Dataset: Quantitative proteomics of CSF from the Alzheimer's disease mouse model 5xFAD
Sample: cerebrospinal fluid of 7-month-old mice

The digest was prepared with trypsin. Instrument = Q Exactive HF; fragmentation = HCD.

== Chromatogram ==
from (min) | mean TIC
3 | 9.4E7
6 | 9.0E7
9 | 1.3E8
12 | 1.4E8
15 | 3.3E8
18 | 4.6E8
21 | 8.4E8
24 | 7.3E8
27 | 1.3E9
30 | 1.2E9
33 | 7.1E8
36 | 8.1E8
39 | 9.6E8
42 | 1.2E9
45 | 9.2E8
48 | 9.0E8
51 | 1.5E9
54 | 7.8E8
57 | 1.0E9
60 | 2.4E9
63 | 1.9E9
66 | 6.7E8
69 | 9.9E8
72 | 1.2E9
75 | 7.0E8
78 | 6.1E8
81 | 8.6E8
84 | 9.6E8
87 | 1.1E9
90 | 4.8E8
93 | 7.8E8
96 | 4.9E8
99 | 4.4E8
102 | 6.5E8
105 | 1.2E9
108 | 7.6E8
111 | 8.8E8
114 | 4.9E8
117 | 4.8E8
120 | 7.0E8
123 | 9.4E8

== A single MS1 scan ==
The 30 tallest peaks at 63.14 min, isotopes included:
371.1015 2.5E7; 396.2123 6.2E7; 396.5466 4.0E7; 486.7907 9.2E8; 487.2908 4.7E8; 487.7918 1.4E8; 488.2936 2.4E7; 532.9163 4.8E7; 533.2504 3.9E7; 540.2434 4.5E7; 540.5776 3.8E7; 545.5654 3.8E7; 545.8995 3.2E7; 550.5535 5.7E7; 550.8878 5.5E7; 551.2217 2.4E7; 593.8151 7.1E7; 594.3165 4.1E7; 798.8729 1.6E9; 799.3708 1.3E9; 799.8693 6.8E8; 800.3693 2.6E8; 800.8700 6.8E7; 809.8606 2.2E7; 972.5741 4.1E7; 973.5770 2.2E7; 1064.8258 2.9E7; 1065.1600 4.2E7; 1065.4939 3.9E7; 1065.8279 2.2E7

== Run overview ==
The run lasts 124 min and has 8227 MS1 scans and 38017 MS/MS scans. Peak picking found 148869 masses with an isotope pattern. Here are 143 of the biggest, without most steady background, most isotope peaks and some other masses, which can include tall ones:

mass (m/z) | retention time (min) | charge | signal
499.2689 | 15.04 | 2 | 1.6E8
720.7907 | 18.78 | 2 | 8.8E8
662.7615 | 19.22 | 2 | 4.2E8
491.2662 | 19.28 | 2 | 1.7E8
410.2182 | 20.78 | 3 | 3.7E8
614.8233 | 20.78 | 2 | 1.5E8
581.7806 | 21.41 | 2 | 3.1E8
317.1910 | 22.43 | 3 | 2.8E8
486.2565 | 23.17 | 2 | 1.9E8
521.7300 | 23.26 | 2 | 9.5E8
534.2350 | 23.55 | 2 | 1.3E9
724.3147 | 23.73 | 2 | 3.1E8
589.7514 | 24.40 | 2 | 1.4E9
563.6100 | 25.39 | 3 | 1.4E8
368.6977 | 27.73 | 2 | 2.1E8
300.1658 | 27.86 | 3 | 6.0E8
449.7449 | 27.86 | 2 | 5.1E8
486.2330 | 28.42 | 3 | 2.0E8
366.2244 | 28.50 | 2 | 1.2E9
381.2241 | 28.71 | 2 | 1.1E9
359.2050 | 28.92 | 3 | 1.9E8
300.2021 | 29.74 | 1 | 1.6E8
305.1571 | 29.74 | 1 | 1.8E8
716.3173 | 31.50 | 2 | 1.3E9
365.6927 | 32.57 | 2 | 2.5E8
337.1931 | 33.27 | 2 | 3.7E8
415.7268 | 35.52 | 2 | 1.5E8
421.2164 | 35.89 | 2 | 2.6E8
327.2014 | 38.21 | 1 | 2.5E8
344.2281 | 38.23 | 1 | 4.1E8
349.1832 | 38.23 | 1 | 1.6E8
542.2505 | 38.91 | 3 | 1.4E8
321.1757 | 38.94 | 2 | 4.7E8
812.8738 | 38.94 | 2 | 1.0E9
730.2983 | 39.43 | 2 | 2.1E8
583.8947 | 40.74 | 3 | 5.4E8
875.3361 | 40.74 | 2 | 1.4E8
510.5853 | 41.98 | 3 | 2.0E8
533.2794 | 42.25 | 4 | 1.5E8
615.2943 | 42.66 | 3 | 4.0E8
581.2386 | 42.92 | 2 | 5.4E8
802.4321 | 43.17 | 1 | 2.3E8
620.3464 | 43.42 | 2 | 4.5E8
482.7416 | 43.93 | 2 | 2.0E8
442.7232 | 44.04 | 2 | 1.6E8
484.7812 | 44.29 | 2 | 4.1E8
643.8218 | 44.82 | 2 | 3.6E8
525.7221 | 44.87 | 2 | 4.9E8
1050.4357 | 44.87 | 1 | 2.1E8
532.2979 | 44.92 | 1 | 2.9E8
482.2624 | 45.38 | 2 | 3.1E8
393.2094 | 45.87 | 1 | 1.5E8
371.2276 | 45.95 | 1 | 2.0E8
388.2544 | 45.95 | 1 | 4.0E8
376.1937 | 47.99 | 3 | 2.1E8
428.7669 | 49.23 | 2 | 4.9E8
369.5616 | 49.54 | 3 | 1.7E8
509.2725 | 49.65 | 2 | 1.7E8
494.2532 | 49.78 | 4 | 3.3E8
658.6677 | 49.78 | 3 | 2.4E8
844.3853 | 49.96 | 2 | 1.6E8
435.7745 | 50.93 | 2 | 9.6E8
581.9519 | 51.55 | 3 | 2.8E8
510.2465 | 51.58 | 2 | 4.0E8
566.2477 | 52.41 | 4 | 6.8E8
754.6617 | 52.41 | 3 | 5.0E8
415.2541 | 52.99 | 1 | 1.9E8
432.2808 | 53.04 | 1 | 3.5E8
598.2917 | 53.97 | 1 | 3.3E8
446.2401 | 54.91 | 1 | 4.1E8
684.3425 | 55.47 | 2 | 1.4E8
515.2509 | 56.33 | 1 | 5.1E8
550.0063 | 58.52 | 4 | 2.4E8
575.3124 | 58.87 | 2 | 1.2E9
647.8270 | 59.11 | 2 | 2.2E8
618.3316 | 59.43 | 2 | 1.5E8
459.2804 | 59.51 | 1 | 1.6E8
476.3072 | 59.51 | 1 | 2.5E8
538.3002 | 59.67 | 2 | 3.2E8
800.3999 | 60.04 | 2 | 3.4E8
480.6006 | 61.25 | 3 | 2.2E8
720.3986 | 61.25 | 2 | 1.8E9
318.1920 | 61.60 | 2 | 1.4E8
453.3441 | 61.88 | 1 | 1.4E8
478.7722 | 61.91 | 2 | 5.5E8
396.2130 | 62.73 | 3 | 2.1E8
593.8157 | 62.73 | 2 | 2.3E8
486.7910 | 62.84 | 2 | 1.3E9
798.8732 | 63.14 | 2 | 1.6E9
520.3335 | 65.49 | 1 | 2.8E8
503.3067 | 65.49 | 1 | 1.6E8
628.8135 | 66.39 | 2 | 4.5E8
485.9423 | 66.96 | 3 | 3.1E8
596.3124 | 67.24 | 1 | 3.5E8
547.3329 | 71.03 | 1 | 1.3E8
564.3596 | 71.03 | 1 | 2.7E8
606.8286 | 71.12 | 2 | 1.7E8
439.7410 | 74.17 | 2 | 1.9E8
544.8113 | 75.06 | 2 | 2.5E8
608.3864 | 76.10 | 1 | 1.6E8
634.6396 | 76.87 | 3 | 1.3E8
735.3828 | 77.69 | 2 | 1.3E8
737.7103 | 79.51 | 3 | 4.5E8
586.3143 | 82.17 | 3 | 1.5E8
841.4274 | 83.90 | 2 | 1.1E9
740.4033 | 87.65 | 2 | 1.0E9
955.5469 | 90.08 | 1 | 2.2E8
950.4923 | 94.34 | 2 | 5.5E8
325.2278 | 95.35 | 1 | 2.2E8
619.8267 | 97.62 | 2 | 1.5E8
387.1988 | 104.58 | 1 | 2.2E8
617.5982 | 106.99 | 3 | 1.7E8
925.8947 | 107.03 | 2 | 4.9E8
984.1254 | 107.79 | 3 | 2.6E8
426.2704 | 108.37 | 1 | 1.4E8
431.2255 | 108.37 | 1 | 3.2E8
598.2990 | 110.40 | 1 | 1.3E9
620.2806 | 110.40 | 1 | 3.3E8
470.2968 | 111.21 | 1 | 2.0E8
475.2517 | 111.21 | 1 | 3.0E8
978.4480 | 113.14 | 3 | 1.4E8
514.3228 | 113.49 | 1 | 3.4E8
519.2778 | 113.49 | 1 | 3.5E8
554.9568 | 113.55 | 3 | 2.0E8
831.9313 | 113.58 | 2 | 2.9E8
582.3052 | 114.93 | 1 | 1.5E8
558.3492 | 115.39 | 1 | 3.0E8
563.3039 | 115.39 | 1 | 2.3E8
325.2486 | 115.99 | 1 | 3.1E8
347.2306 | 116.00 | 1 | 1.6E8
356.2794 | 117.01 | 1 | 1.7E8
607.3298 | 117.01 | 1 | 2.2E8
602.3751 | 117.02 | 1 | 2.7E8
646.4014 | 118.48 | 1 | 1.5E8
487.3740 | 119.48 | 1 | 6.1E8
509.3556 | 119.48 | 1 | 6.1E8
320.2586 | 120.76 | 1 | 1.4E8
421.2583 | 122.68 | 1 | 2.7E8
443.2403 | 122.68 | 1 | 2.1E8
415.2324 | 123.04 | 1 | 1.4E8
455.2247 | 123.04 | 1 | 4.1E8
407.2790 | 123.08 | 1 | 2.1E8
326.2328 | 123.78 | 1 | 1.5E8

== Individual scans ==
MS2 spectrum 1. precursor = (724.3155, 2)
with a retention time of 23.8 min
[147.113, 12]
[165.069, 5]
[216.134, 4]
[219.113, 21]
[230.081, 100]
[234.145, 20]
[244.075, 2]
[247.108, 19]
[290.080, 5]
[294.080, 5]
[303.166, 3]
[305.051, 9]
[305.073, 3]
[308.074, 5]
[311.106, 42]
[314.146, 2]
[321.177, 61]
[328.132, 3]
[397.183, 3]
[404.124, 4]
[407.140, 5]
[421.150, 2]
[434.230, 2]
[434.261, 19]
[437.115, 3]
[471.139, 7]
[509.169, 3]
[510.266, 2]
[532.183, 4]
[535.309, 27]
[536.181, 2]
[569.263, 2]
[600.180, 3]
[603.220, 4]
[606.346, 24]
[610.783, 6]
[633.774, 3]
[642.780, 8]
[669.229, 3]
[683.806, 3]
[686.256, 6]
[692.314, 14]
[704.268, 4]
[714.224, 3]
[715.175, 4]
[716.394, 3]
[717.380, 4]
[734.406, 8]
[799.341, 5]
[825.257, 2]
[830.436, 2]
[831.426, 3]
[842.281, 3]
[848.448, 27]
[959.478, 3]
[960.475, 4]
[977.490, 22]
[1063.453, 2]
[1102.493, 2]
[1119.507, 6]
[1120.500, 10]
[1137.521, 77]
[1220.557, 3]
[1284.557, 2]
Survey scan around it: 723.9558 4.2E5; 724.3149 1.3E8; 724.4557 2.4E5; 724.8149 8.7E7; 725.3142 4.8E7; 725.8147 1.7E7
Top candidate: YM[+15.9949]C[+57.0215]ENQATISSK (near certain, 99%)
Peaks accounted for: 147.113 -> y(1), 216.134 -> y(2)-H2O, 234.145 -> y(2), 247.108 -> b(2)-CH4SO, 290.080 -> internal-C[+57.0215]E, 303.166 -> y(3)-H2O, 308.074 -> internal-M[+15.9949]C[+57.0215], 311.106 -> b(2), 314.146 -> internal-NQA, 321.177 -> y(3), 404.124 -> internal-C[+57.0215]EN, 407.140 -> b(3)-CH4SO, 434.261 -> y(4), 437.115 -> internal-M[+15.9949]C[+57.0215]E, 471.139 -> b(3), 532.183 -> internal-C[+57.0215]ENQ, 535.309 -> y(5), 536.181 -> b(4)-CH4SO, 569.263 -> y(10)^2+, 600.180 -> b(4), 606.346 -> y(6), 610.783 -> y(11)-CH4SO^2+, 633.774 -> y(11)-H2O^2+, 642.780 -> y(11)^2+, 692.314 -> p-CH4SO^2+, 714.224 -> b(5), 716.394 -> y(7)-H2O, 717.380 -> y(7)-NH3, 734.406 -> y(7), 825.257 -> b(6)-NH3, 830.436 -> y(8)-H2O, 831.426 -> y(8)-NH3, 842.281 -> b(6), 848.448 -> y(8), 959.478 -> y(9)-H2O, 960.475 -> y(9)-H2O isotope, 977.490 -> y(9), 1063.453 -> b(9)-CH4SO, 1119.507 -> y(10)-H2O, 1120.500 -> y(10)-NH3, 1137.521 -> y(10), 1220.557 -> y(11)-CH4SO, 1284.557 -> y(11)

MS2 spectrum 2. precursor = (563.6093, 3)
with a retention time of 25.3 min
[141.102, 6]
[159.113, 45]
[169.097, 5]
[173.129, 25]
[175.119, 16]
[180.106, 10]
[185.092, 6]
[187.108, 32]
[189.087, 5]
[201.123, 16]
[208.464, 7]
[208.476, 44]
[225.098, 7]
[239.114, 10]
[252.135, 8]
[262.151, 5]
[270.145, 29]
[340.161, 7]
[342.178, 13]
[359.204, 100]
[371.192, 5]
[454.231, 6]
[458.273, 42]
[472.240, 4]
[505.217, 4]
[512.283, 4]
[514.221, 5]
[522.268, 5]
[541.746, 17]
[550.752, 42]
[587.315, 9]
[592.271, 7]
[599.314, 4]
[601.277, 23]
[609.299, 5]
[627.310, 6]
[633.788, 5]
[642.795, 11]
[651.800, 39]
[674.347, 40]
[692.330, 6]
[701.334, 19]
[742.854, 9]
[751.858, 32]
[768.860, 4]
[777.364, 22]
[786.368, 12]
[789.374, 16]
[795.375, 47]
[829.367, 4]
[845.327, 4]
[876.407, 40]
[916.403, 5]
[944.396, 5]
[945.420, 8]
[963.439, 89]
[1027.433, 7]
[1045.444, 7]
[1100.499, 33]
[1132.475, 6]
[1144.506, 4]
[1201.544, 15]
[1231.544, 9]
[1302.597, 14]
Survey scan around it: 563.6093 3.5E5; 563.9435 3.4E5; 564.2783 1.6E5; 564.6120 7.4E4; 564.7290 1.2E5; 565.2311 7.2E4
Top candidate: VSTVTTHSSDSEVPSR (near certain, 99%)
Peaks accounted for: 159.113 -> a(2), 169.097 -> b(2)-H2O, 173.129 -> internal-TV-CO, 175.119 -> y(1), 180.106 -> y(3)^2+, 185.092 -> internal-PS, 187.108 -> b(2), 189.087 -> internal-ST, 201.123 -> internal-TV, 225.098 -> internal-HS, 239.114 -> internal-TH, 262.151 -> y(2), 270.145 -> b(3)-H2O, 340.161 -> internal-TTH, 342.178 -> y(3)-NH3, 359.204 -> y(3), 458.273 -> y(4), 541.746 -> y(10)-H2O^2+, 550.752 -> y(10)^2+, 587.315 -> y(5), 592.271 -> y(11)-H2O^2+, 601.277 -> y(11)^2+, 642.795 -> y(12)-H2O^2+, 651.800 -> y(12)^2+, 674.347 -> y(6), 692.330 -> y(13)-H2O^2+, 701.334 -> y(13)^2+, 742.854 -> y(14)-H2O^2+, 751.858 -> y(14)^2+, 786.368 -> y(15)-H2O^2+, 789.374 -> y(7), 795.375 -> y(15)^2+, 876.407 -> y(8), 945.420 -> y(9)-H2O, 963.439 -> y(9), 1100.499 -> y(10), 1201.544 -> y(11), 1231.544 -> b(12), 1302.597 -> y(12)

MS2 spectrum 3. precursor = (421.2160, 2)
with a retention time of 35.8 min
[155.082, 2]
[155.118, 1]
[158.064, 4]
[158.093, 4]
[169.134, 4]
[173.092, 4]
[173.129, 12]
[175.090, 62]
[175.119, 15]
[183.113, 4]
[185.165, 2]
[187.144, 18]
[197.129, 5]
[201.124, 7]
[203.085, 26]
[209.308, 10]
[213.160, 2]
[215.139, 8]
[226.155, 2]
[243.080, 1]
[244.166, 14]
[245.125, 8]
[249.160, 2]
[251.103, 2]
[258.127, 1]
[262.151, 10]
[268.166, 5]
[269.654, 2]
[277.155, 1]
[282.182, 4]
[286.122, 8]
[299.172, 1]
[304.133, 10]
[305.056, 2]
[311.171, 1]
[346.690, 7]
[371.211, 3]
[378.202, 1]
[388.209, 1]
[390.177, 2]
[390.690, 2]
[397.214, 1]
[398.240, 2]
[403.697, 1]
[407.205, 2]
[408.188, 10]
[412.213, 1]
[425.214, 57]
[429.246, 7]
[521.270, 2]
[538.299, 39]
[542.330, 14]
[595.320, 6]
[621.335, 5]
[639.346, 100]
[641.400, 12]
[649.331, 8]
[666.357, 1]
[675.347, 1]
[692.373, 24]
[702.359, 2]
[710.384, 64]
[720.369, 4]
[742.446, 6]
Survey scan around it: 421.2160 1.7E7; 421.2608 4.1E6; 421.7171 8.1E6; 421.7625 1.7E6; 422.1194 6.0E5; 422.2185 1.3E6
Top candidate: MATLYSR (near certain, 99%)
Peaks accounted for: 155.082 -> internal-AT-H2O, 158.093 -> y(1)-NH3, 173.092 -> internal-AT, 175.090 -> a(2), 175.119 -> y(1), 187.144 -> internal-TL-CO, 197.129 -> internal-TL-H2O, 203.085 -> b(2), 215.139 -> internal-TL, 245.125 -> y(2)-NH3, 249.160 -> internal-LY-CO, 251.103 -> internal-YS, 262.151 -> y(2), 269.654 -> y(4)^2+, 277.155 -> internal-LY, 286.122 -> b(3)-H2O, 304.133 -> b(3), 311.171 -> y(5)-H2O^2+, 346.690 -> y(6)-H2O^2+, 378.202 -> internal-TLY, 407.205 -> y(3)-H2O, 408.188 -> y(3)-NH3, 412.213 -> p-H2O^2+, 425.214 -> y(3), 521.270 -> y(4)-NH3, 538.299 -> y(4), 621.335 -> y(5)-H2O, 639.346 -> y(5), 692.373 -> y(6)-H2O, 710.384 -> y(6)

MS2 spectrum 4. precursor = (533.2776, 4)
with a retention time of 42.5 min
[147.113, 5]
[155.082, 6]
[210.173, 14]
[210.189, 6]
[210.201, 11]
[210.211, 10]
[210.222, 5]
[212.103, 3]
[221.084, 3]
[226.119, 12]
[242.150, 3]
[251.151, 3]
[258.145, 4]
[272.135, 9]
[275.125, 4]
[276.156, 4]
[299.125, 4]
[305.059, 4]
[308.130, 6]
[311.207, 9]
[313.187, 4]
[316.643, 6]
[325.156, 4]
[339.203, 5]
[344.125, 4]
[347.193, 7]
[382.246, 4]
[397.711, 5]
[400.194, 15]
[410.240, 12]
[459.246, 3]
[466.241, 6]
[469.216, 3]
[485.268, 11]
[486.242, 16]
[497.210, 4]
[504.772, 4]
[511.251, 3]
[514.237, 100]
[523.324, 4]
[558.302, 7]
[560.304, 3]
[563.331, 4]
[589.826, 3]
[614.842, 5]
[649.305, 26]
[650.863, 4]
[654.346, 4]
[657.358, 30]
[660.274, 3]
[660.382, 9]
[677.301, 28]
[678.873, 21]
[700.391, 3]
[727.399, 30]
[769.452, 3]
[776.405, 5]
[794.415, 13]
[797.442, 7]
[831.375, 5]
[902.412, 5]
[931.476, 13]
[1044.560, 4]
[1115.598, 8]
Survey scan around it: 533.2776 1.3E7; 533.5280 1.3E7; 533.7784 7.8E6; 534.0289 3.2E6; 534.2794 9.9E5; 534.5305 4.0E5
Top candidate: RDQNYPGAIAIHHPNVAEK (near certain, 99%)
Peaks accounted for: 147.113 -> y(1), 155.082 -> internal-PG, 212.103 -> internal-PN, 226.119 -> internal-PGA, 242.150 -> internal-GAI, 251.151 -> internal-IH, 258.145 -> y(2)-H2O, 272.135 -> b(2), 275.125 -> internal-HH, 276.156 -> y(2), 313.187 -> internal-GAIA, 339.203 -> internal-PGAI, 347.193 -> y(3), 397.711 -> y(7)^2+, 400.194 -> b(3), 410.240 -> internal-PGAIA, 459.246 -> internal-AIHH, 466.241 -> y(8)^2+, 485.268 -> y(14)^3+, 486.242 -> a(4), 497.210 -> b(4)-NH3, 511.251 -> internal-PNVAE, 514.237 -> b(4), 523.324 -> internal-PGAIAI, 558.302 -> y(10)^2+, 560.304 -> y(5), 614.842 -> y(11)^2+, 649.305 -> a(5), 657.358 -> y(6), 660.274 -> b(5)-NH3, 677.301 -> b(5), 678.873 -> y(13)^2+, 727.399 -> y(14)^2+, 776.405 -> y(7)-H2O, 794.415 -> y(7), 831.375 -> b(7), 902.412 -> b(8), 931.476 -> y(8), 1044.560 -> y(9), 1115.598 -> y(10)

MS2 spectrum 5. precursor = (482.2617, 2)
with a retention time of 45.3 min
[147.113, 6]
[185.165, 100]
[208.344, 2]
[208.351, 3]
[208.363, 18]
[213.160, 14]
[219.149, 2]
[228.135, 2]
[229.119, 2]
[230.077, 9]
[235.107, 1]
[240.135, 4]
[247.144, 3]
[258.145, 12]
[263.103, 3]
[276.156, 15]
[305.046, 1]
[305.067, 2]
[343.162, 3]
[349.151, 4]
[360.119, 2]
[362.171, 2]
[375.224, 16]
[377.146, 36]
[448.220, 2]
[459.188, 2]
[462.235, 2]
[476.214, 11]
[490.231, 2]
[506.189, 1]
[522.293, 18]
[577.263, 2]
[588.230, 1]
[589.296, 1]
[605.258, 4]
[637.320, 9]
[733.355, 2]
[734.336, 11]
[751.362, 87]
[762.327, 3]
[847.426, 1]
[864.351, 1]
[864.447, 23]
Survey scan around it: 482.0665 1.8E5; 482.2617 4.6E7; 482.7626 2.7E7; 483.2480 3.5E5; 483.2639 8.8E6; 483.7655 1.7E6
Top candidate: VINDFVEK (near certain, 99%)
Peaks accounted for: 147.113 -> y(1), 185.165 -> a(2), 213.160 -> b(2), 219.149 -> internal-FV-CO, 228.135 -> internal-IN, 229.119 -> internal-VE, 230.077 -> internal-ND, 235.107 -> internal-DF-CO, 247.144 -> internal-FV, 258.145 -> y(2)-H2O, 263.103 -> internal-DF, 276.156 -> y(2), 343.162 -> internal-IND, 362.171 -> internal-DFV, 375.224 -> y(3), 377.146 -> internal-NDF, 476.214 -> internal-NDFV, 490.231 -> internal-INDF, 522.293 -> y(4), 589.296 -> b(5), 637.320 -> y(5), 733.355 -> y(6)-H2O, 734.336 -> y(6)-NH3, 751.362 -> y(6), 847.426 -> y(7)-NH3, 864.447 -> y(7)

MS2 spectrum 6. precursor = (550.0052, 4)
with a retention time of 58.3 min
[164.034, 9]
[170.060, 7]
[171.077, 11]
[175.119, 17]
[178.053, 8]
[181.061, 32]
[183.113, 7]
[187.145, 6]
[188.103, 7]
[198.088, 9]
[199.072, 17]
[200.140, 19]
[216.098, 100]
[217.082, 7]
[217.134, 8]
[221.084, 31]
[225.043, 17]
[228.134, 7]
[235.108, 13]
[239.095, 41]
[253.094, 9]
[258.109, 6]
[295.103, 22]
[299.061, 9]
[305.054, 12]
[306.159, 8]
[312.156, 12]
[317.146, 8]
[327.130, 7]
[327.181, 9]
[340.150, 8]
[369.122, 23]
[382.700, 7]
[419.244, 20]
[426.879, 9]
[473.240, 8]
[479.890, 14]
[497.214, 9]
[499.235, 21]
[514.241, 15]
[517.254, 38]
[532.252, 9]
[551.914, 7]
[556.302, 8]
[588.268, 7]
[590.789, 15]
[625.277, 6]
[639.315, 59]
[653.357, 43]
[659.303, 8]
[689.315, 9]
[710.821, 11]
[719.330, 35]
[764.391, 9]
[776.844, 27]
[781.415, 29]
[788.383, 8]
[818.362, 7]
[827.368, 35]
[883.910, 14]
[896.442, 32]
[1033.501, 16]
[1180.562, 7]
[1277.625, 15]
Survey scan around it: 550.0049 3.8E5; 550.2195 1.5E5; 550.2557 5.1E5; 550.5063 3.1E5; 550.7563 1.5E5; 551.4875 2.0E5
Top candidate: SQTNLTDC[+57.0215]PFHDQPHLMR (near certain, 99%)
Peaks accounted for: 175.119 -> y(1), 188.103 -> a(2), 198.088 -> b(2)-H2O, 199.072 -> b(2)-NH3, 200.140 -> internal-NL-CO, 216.098 -> b(2), 217.082 -> internal-TD, 228.134 -> internal-NL, 253.094 -> internal-HD, 306.159 -> y(2), 317.146 -> b(3), 327.181 -> y(5)^2+, 382.700 -> y(6)-NH3^2+, 419.244 -> y(3), 479.890 -> y(11)^3+, 497.214 -> internal-PFHD, 517.254 -> y(8)^2+, 551.914 -> y(13)^3+, 556.302 -> y(4), 590.789 -> y(9)^2+, 625.277 -> internal-PFHDQ, 639.315 -> y(10)^2+, 653.357 -> y(5), 710.821 -> y(11)-NH3^2+, 719.330 -> y(11)^2+, 764.391 -> y(6)-NH3, 776.844 -> y(12)^2+, 781.415 -> y(6), 818.362 -> y(13)-H2O^2+, 827.368 -> y(13)^2+, 883.910 -> y(14)^2+, 896.442 -> y(7), 1033.501 -> y(8), 1180.562 -> y(9), 1277.625 -> y(10)

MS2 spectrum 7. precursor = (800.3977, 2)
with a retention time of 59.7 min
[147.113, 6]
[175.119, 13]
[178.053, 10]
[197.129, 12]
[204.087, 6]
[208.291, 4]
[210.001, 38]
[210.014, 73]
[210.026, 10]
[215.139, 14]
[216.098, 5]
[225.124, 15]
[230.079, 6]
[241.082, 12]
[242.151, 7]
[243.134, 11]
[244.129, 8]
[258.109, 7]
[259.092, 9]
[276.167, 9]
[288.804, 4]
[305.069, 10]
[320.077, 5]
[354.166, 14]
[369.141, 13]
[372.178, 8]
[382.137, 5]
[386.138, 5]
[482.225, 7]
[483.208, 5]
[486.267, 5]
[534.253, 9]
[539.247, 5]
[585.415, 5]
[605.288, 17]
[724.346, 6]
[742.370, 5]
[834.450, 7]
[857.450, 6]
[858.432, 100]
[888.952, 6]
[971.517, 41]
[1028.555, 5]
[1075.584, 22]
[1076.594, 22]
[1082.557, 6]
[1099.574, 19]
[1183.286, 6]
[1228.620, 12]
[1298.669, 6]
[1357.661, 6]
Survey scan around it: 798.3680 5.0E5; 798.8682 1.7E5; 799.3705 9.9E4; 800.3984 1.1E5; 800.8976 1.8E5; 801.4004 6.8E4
Top candidate: ELEEQLGPVAEETR (near certain, 99%)
Peaks accounted for: 175.119 -> y(1), 197.129 -> internal-PV, 215.139 -> a(2), 225.124 -> b(2)-H2O, 241.082 -> internal-EE-H2O, 242.151 -> internal-QL, 243.134 -> b(2), 258.109 -> internal-EQ, 259.092 -> internal-EE, 276.167 -> y(2), 354.166 -> b(3)-H2O, 372.178 -> b(3), 483.208 -> b(4)-H2O, 486.267 -> y(9)^2+, 534.253 -> y(4), 605.288 -> y(5), 724.346 -> b(6)-H2O, 742.370 -> b(6), 858.432 -> y(8), 971.517 -> y(9), 1082.557 -> y(10)-NH3, 1099.574 -> y(10), 1228.620 -> y(11), 1357.661 -> y(12)

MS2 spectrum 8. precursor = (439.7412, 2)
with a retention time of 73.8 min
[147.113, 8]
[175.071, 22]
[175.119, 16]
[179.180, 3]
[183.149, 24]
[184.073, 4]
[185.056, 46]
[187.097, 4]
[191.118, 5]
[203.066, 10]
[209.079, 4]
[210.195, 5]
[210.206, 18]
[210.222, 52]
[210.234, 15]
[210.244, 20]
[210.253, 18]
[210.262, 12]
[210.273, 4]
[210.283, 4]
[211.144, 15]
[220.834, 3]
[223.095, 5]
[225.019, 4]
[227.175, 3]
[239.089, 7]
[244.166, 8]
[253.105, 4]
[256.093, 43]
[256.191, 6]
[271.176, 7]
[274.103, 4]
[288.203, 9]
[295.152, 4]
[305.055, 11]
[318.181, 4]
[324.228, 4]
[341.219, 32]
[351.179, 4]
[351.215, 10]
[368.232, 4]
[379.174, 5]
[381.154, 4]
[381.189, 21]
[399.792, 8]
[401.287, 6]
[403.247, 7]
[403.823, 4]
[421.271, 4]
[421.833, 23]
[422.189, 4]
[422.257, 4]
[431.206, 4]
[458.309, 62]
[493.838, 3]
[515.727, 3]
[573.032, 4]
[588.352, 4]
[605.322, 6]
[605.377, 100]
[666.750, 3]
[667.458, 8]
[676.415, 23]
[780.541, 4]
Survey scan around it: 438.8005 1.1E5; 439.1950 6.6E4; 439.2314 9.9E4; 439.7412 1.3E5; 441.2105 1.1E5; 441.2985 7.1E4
Top candidate: DSAFGLLR (near certain, 99%)
Peaks accounted for: 175.071 -> a(2), 175.119 -> y(1), 185.056 -> b(2)-H2O, 203.066 -> b(2), 227.175 -> internal-LL, 256.093 -> b(3)-H2O, 271.176 -> y(2)-NH3, 274.103 -> b(3), 288.203 -> y(2), 318.181 -> internal-FGL, 401.287 -> y(3), 458.309 -> y(4), 588.352 -> y(5)-NH3, 605.377 -> y(5), 676.415 -> y(6)

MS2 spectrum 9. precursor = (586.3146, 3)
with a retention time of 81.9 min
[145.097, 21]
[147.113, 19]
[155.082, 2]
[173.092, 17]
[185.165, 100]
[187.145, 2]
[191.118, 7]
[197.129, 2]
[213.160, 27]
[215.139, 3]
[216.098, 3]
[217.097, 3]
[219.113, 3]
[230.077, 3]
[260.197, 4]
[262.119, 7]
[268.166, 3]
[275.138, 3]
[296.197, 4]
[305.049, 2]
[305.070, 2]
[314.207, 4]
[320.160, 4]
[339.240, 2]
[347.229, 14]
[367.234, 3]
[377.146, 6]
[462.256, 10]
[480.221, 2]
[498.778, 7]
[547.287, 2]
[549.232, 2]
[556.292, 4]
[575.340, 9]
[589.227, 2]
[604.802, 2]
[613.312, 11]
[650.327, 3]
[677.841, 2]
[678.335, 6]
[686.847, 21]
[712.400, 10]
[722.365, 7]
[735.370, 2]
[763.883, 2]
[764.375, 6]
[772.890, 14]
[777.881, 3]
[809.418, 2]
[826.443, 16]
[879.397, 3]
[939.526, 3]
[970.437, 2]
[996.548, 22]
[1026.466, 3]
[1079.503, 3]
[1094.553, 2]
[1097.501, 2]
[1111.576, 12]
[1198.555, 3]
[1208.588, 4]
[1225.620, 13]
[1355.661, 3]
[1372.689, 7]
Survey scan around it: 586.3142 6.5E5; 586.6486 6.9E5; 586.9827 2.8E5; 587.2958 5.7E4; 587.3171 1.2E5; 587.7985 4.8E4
Top candidate: VITAFNDGLNHLDSLK (near certain, 99%)
Peaks accounted for: 145.097 -> internal-TA-CO, 147.113 -> y(1), 155.082 -> internal-TA-H2O, 173.092 -> internal-TA, 185.165 -> a(2), 187.145 -> internal-IT-CO, 191.118 -> internal-AF-CO, 197.129 -> internal-IT-H2O, 213.160 -> b(2), 215.139 -> internal-IT, 219.113 -> internal-AF, 230.077 -> internal-ND, 260.197 -> y(2), 262.119 -> internal-FN, 296.197 -> b(3)-H2O, 314.207 -> b(3), 320.160 -> internal-TAF, 347.229 -> y(3), 367.234 -> b(4)-H2O, 377.146 -> internal-FND, 462.256 -> y(4), 480.221 -> internal-NHLD, 498.778 -> y(9)^2+, 547.287 -> y(10)-H2O^2+, 556.292 -> y(10)^2+, 575.340 -> y(5), 604.802 -> y(11)-NH3^2+, 613.312 -> y(11)^2+, 677.841 -> y(12)-H2O^2+, 678.335 -> y(12)-NH3^2+, 686.847 -> y(12)^2+, 712.400 -> y(6), 722.365 -> y(13)^2+, 763.883 -> y(14)-H2O^2+, 764.375 -> y(14)-NH3^2+, 772.890 -> y(14)^2+, 809.418 -> y(7)-NH3, 826.443 -> y(7), 939.526 -> y(8), 996.548 -> y(9), 1094.553 -> y(10)-NH3, 1111.576 -> y(10), 1208.588 -> y(11)-NH3, 1225.620 -> y(11), 1355.661 -> y(12)-NH3, 1372.689 -> y(12)

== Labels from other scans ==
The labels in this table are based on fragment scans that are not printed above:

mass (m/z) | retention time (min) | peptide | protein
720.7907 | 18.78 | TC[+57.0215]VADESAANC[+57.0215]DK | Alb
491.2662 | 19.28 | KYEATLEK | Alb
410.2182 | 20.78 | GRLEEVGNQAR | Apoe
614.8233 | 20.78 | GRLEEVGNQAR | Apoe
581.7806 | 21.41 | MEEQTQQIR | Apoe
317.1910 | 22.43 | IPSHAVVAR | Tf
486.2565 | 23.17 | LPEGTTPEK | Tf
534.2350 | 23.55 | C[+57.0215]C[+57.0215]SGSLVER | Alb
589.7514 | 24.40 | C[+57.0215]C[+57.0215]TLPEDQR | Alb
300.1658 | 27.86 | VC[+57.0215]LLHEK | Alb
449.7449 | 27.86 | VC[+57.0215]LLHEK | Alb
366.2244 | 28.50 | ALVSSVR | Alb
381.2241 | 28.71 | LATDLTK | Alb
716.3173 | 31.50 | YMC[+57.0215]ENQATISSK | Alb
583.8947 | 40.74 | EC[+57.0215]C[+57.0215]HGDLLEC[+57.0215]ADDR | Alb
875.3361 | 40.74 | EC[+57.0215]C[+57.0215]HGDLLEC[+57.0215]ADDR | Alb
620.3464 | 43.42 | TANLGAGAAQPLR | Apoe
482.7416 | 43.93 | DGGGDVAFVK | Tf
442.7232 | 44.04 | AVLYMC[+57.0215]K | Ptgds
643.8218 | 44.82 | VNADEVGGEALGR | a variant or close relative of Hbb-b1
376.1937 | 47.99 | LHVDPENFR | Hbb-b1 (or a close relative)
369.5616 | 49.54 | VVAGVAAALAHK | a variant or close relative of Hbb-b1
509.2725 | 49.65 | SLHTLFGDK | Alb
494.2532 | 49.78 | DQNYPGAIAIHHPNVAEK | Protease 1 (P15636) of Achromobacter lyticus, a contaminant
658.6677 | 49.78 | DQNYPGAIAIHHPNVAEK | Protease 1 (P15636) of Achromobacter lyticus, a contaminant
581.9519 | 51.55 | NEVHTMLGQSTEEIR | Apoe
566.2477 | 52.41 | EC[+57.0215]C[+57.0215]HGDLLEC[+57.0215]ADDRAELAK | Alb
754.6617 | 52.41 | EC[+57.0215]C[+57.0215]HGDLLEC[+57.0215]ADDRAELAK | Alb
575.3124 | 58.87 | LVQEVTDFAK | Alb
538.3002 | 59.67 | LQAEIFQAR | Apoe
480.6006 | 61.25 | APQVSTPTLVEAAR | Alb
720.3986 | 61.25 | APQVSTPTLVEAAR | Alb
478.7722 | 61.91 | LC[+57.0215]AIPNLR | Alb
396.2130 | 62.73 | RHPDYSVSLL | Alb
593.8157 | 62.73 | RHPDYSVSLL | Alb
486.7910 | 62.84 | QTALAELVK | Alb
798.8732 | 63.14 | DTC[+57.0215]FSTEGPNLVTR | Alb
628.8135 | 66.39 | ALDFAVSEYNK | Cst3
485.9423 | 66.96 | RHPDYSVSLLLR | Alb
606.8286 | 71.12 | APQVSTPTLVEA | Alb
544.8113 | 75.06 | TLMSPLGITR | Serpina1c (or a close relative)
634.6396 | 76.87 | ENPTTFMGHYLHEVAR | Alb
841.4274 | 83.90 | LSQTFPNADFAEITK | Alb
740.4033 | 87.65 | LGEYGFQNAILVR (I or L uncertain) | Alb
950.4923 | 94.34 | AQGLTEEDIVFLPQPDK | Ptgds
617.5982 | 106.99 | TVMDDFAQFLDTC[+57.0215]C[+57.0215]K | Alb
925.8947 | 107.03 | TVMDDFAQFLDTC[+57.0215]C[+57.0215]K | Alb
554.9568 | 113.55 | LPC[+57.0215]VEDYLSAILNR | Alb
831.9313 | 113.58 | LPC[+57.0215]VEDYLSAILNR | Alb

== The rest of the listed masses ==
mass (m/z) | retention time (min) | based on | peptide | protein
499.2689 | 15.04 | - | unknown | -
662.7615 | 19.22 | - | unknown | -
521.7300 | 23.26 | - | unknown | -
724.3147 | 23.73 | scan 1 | YM[+15.9949]C[+57.0215]ENQATISSK | Alb
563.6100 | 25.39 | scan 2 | VSTVTTHSSDSEVPSR | Clu
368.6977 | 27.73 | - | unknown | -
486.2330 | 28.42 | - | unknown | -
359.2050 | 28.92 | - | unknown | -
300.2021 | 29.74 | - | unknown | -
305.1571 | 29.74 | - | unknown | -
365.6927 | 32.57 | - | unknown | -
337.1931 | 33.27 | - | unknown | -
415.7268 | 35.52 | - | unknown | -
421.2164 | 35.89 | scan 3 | MATLYSR | Ptgds
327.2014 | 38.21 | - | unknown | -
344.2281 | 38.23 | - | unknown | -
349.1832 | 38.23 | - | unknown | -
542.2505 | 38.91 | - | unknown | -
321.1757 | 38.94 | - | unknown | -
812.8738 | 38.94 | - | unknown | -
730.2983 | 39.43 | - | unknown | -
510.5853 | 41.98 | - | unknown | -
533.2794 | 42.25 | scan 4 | RDQNYPGAIAIHHPNVAEK | Protease 1 (P15636) of Achromobacter lyticus, a contaminant
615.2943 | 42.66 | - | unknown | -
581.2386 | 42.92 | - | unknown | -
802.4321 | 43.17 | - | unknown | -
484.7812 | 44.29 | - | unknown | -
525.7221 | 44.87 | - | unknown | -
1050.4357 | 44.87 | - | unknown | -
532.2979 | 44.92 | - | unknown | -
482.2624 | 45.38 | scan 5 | VINDFVEK | Serpina1c (or a close relative)
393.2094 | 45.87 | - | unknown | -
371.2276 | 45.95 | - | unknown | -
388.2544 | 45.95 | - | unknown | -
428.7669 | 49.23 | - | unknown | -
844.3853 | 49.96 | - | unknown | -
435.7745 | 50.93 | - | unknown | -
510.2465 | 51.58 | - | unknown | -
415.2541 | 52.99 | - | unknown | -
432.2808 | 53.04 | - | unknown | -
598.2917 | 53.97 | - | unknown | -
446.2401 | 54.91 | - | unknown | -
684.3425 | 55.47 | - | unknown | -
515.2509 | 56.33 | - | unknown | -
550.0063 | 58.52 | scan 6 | SQTNLTDC[+57.0215]PFHDQPHLMR | Cst3
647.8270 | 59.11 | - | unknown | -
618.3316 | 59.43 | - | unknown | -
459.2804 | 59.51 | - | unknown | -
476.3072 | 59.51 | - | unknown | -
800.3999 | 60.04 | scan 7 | ELEEQLGPVAEETR | Apoe
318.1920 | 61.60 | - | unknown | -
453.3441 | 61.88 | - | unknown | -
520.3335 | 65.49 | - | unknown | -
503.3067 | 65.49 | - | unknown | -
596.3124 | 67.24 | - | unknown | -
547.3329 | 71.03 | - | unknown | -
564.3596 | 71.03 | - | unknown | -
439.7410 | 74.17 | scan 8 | DSAFGLLR | Tf
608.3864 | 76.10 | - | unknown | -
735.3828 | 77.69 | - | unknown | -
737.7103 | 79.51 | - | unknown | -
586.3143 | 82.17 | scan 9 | VITAFNDGLNHLDSLK | Hbb-b1 (or a close relative)
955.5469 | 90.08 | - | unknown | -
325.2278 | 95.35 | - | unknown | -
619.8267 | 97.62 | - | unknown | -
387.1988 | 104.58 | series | likely a PEG-type polymer or detergent, one of a series with steps of C2H4O | -
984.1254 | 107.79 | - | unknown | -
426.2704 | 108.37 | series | likely a PEG-type polymer or detergent, one of a series with steps of C2H4O | -
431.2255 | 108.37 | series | likely a PEG-type polymer or detergent, one of a series with steps of C2H4O | -
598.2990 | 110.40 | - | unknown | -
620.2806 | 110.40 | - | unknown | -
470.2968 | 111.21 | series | likely a PEG-type polymer or detergent, one of a series with steps of C2H4O | -
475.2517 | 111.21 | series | likely a PEG-type polymer or detergent, one of a series with steps of C2H4O | -
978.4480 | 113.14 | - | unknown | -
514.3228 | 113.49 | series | likely a PEG-type polymer or detergent, one of a series with steps of C2H4O | -
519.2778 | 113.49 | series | likely a PEG-type polymer or detergent, one of a series with steps of C2H4O | -
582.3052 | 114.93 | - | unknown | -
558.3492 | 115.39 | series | likely a PEG-type polymer or detergent, one of a series with steps of C2H4O | -
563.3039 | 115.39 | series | likely a PEG-type polymer or detergent, one of a series with steps of C2H4O | -
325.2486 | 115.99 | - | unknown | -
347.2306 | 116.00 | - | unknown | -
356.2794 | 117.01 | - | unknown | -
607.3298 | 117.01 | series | likely a PEG-type polymer or detergent, one of a series with steps of C2H4O | -
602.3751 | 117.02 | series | likely a PEG-type polymer or detergent, one of a series with steps of C2H4O | -
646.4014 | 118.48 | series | likely a PEG-type polymer or detergent, one of a series with steps of C2H4O | -
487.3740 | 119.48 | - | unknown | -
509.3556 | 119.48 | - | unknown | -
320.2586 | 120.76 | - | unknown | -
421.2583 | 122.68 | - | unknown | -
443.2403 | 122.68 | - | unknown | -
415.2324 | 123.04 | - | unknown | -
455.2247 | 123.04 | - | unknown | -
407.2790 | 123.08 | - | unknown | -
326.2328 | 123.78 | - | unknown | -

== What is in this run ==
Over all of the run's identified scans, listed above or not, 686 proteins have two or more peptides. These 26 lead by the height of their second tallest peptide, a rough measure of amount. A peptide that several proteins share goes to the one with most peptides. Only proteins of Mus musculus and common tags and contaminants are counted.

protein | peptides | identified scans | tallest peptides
Albumin (Alb, P07724) | 218 | 698 | 1.8E9 1.6E9 1.4E9
Trypsin (P00761, Sus scrofa), a common contaminant | 26 | 62 | 1.2E9 5.5E8 3.6E7
Apolipoprotein E (Apoe, P08226) | 45 | 121 | 4.5E8 3.7E8 3.4E8
Prostaglandin-H2 D-isomerase (Ptgds, O09114) | 19 | 45 | 5.5E8 2.6E8 1.6E8
Alpha-1-antitrypsin 1-3 (Serpina1c, Q00896) (or a close relative) | 51 | 106 | 3.1E8 2.5E8 1.1E8
Cystatin-C (Cst3, P21460) | 22 | 69 | 4.5E8 2.4E8 1.5E8
Hemoglobin subunit beta-1 (Hbb-b1, P02088) | 32 | 88 | 3.6E8 2.1E8 1.7E8
Serotransferrin (Tf, Q921I1) | 80 | 179 | 2.8E8 2.0E8 1.9E8
Protease 1 (P15636, Achromobacter lyticus), a common contaminant | 49 | 122 | 3.3E8 1.5E8 6.9E7
Apolipoprotein A-I (Apoa1, Q00623) | 28 | 49 | 1.3E8 1.2E8 8.0E7
Autotaxin (Enpp2, Q9R1E6) | 84 | 156 | 1.1E8 1.1E8 8.0E7
Hemoglobin subunit alpha (Hba, P01942) | 21 | 53 | 1.2E8 9.7E7 9.2E7
Clusterin (Clu, Q06890) | 32 | 58 | 1.4E8 9.6E7 7.1E7
Alpha-1-antitrypsin 1-4 (Serpina1d, Q00897) | 14 | 36 | 9.0E7 7.6E7 6.5E7
Transthyretin (Ttr, P07309) | 13 | 27 | 1.1E8 7.2E7 4.3E7
Alpha-2-HS-glycoprotein (Ahsg, P29699) | 21 | 53 | 1.0E8 6.6E7 5.4E7
Angiotensinogen (Agt, P11859) | 25 | 54 | 6.3E7 6.3E7 4.9E7
Amyloid-beta precursor protein (App, P12023) | 48 | 95 | 7.3E7 6.2E7 3.8E7
SPARC-like protein 1 (Sparcl1, P70663) | 57 | 98 | 7.4E7 5.6E7 4.9E7
Superoxide dismutase [Cu-Zn] (Sod1, P08228) | 7 | 11 | 6.1E7 5.5E7 5.2E7
Secretogranin-1 (Chgb, P16014) | 54 | 91 | 6.5E7 5.2E7 1.6E7
Vitamin D-binding protein (Gc, P21614) | 41 | 60 | 6.8E7 4.4E7 2.2E7
Pregnancy zone protein (Pzp, Q61838) | 80 | 122 | 4.2E7 4.0E7 2.9E7
Kininogen-1 (Kng1, O08677) | 40 | 68 | 4.5E7 3.8E7 3.1E7
Neuroendocrine protein 7B2 (Scg5, P12961) | 14 | 19 | 4.4E7 3.8E7 1.5E7
Complement C3 (C3, P01027) | 106 | 170 | 4.1E7 3.7E7 3.4E7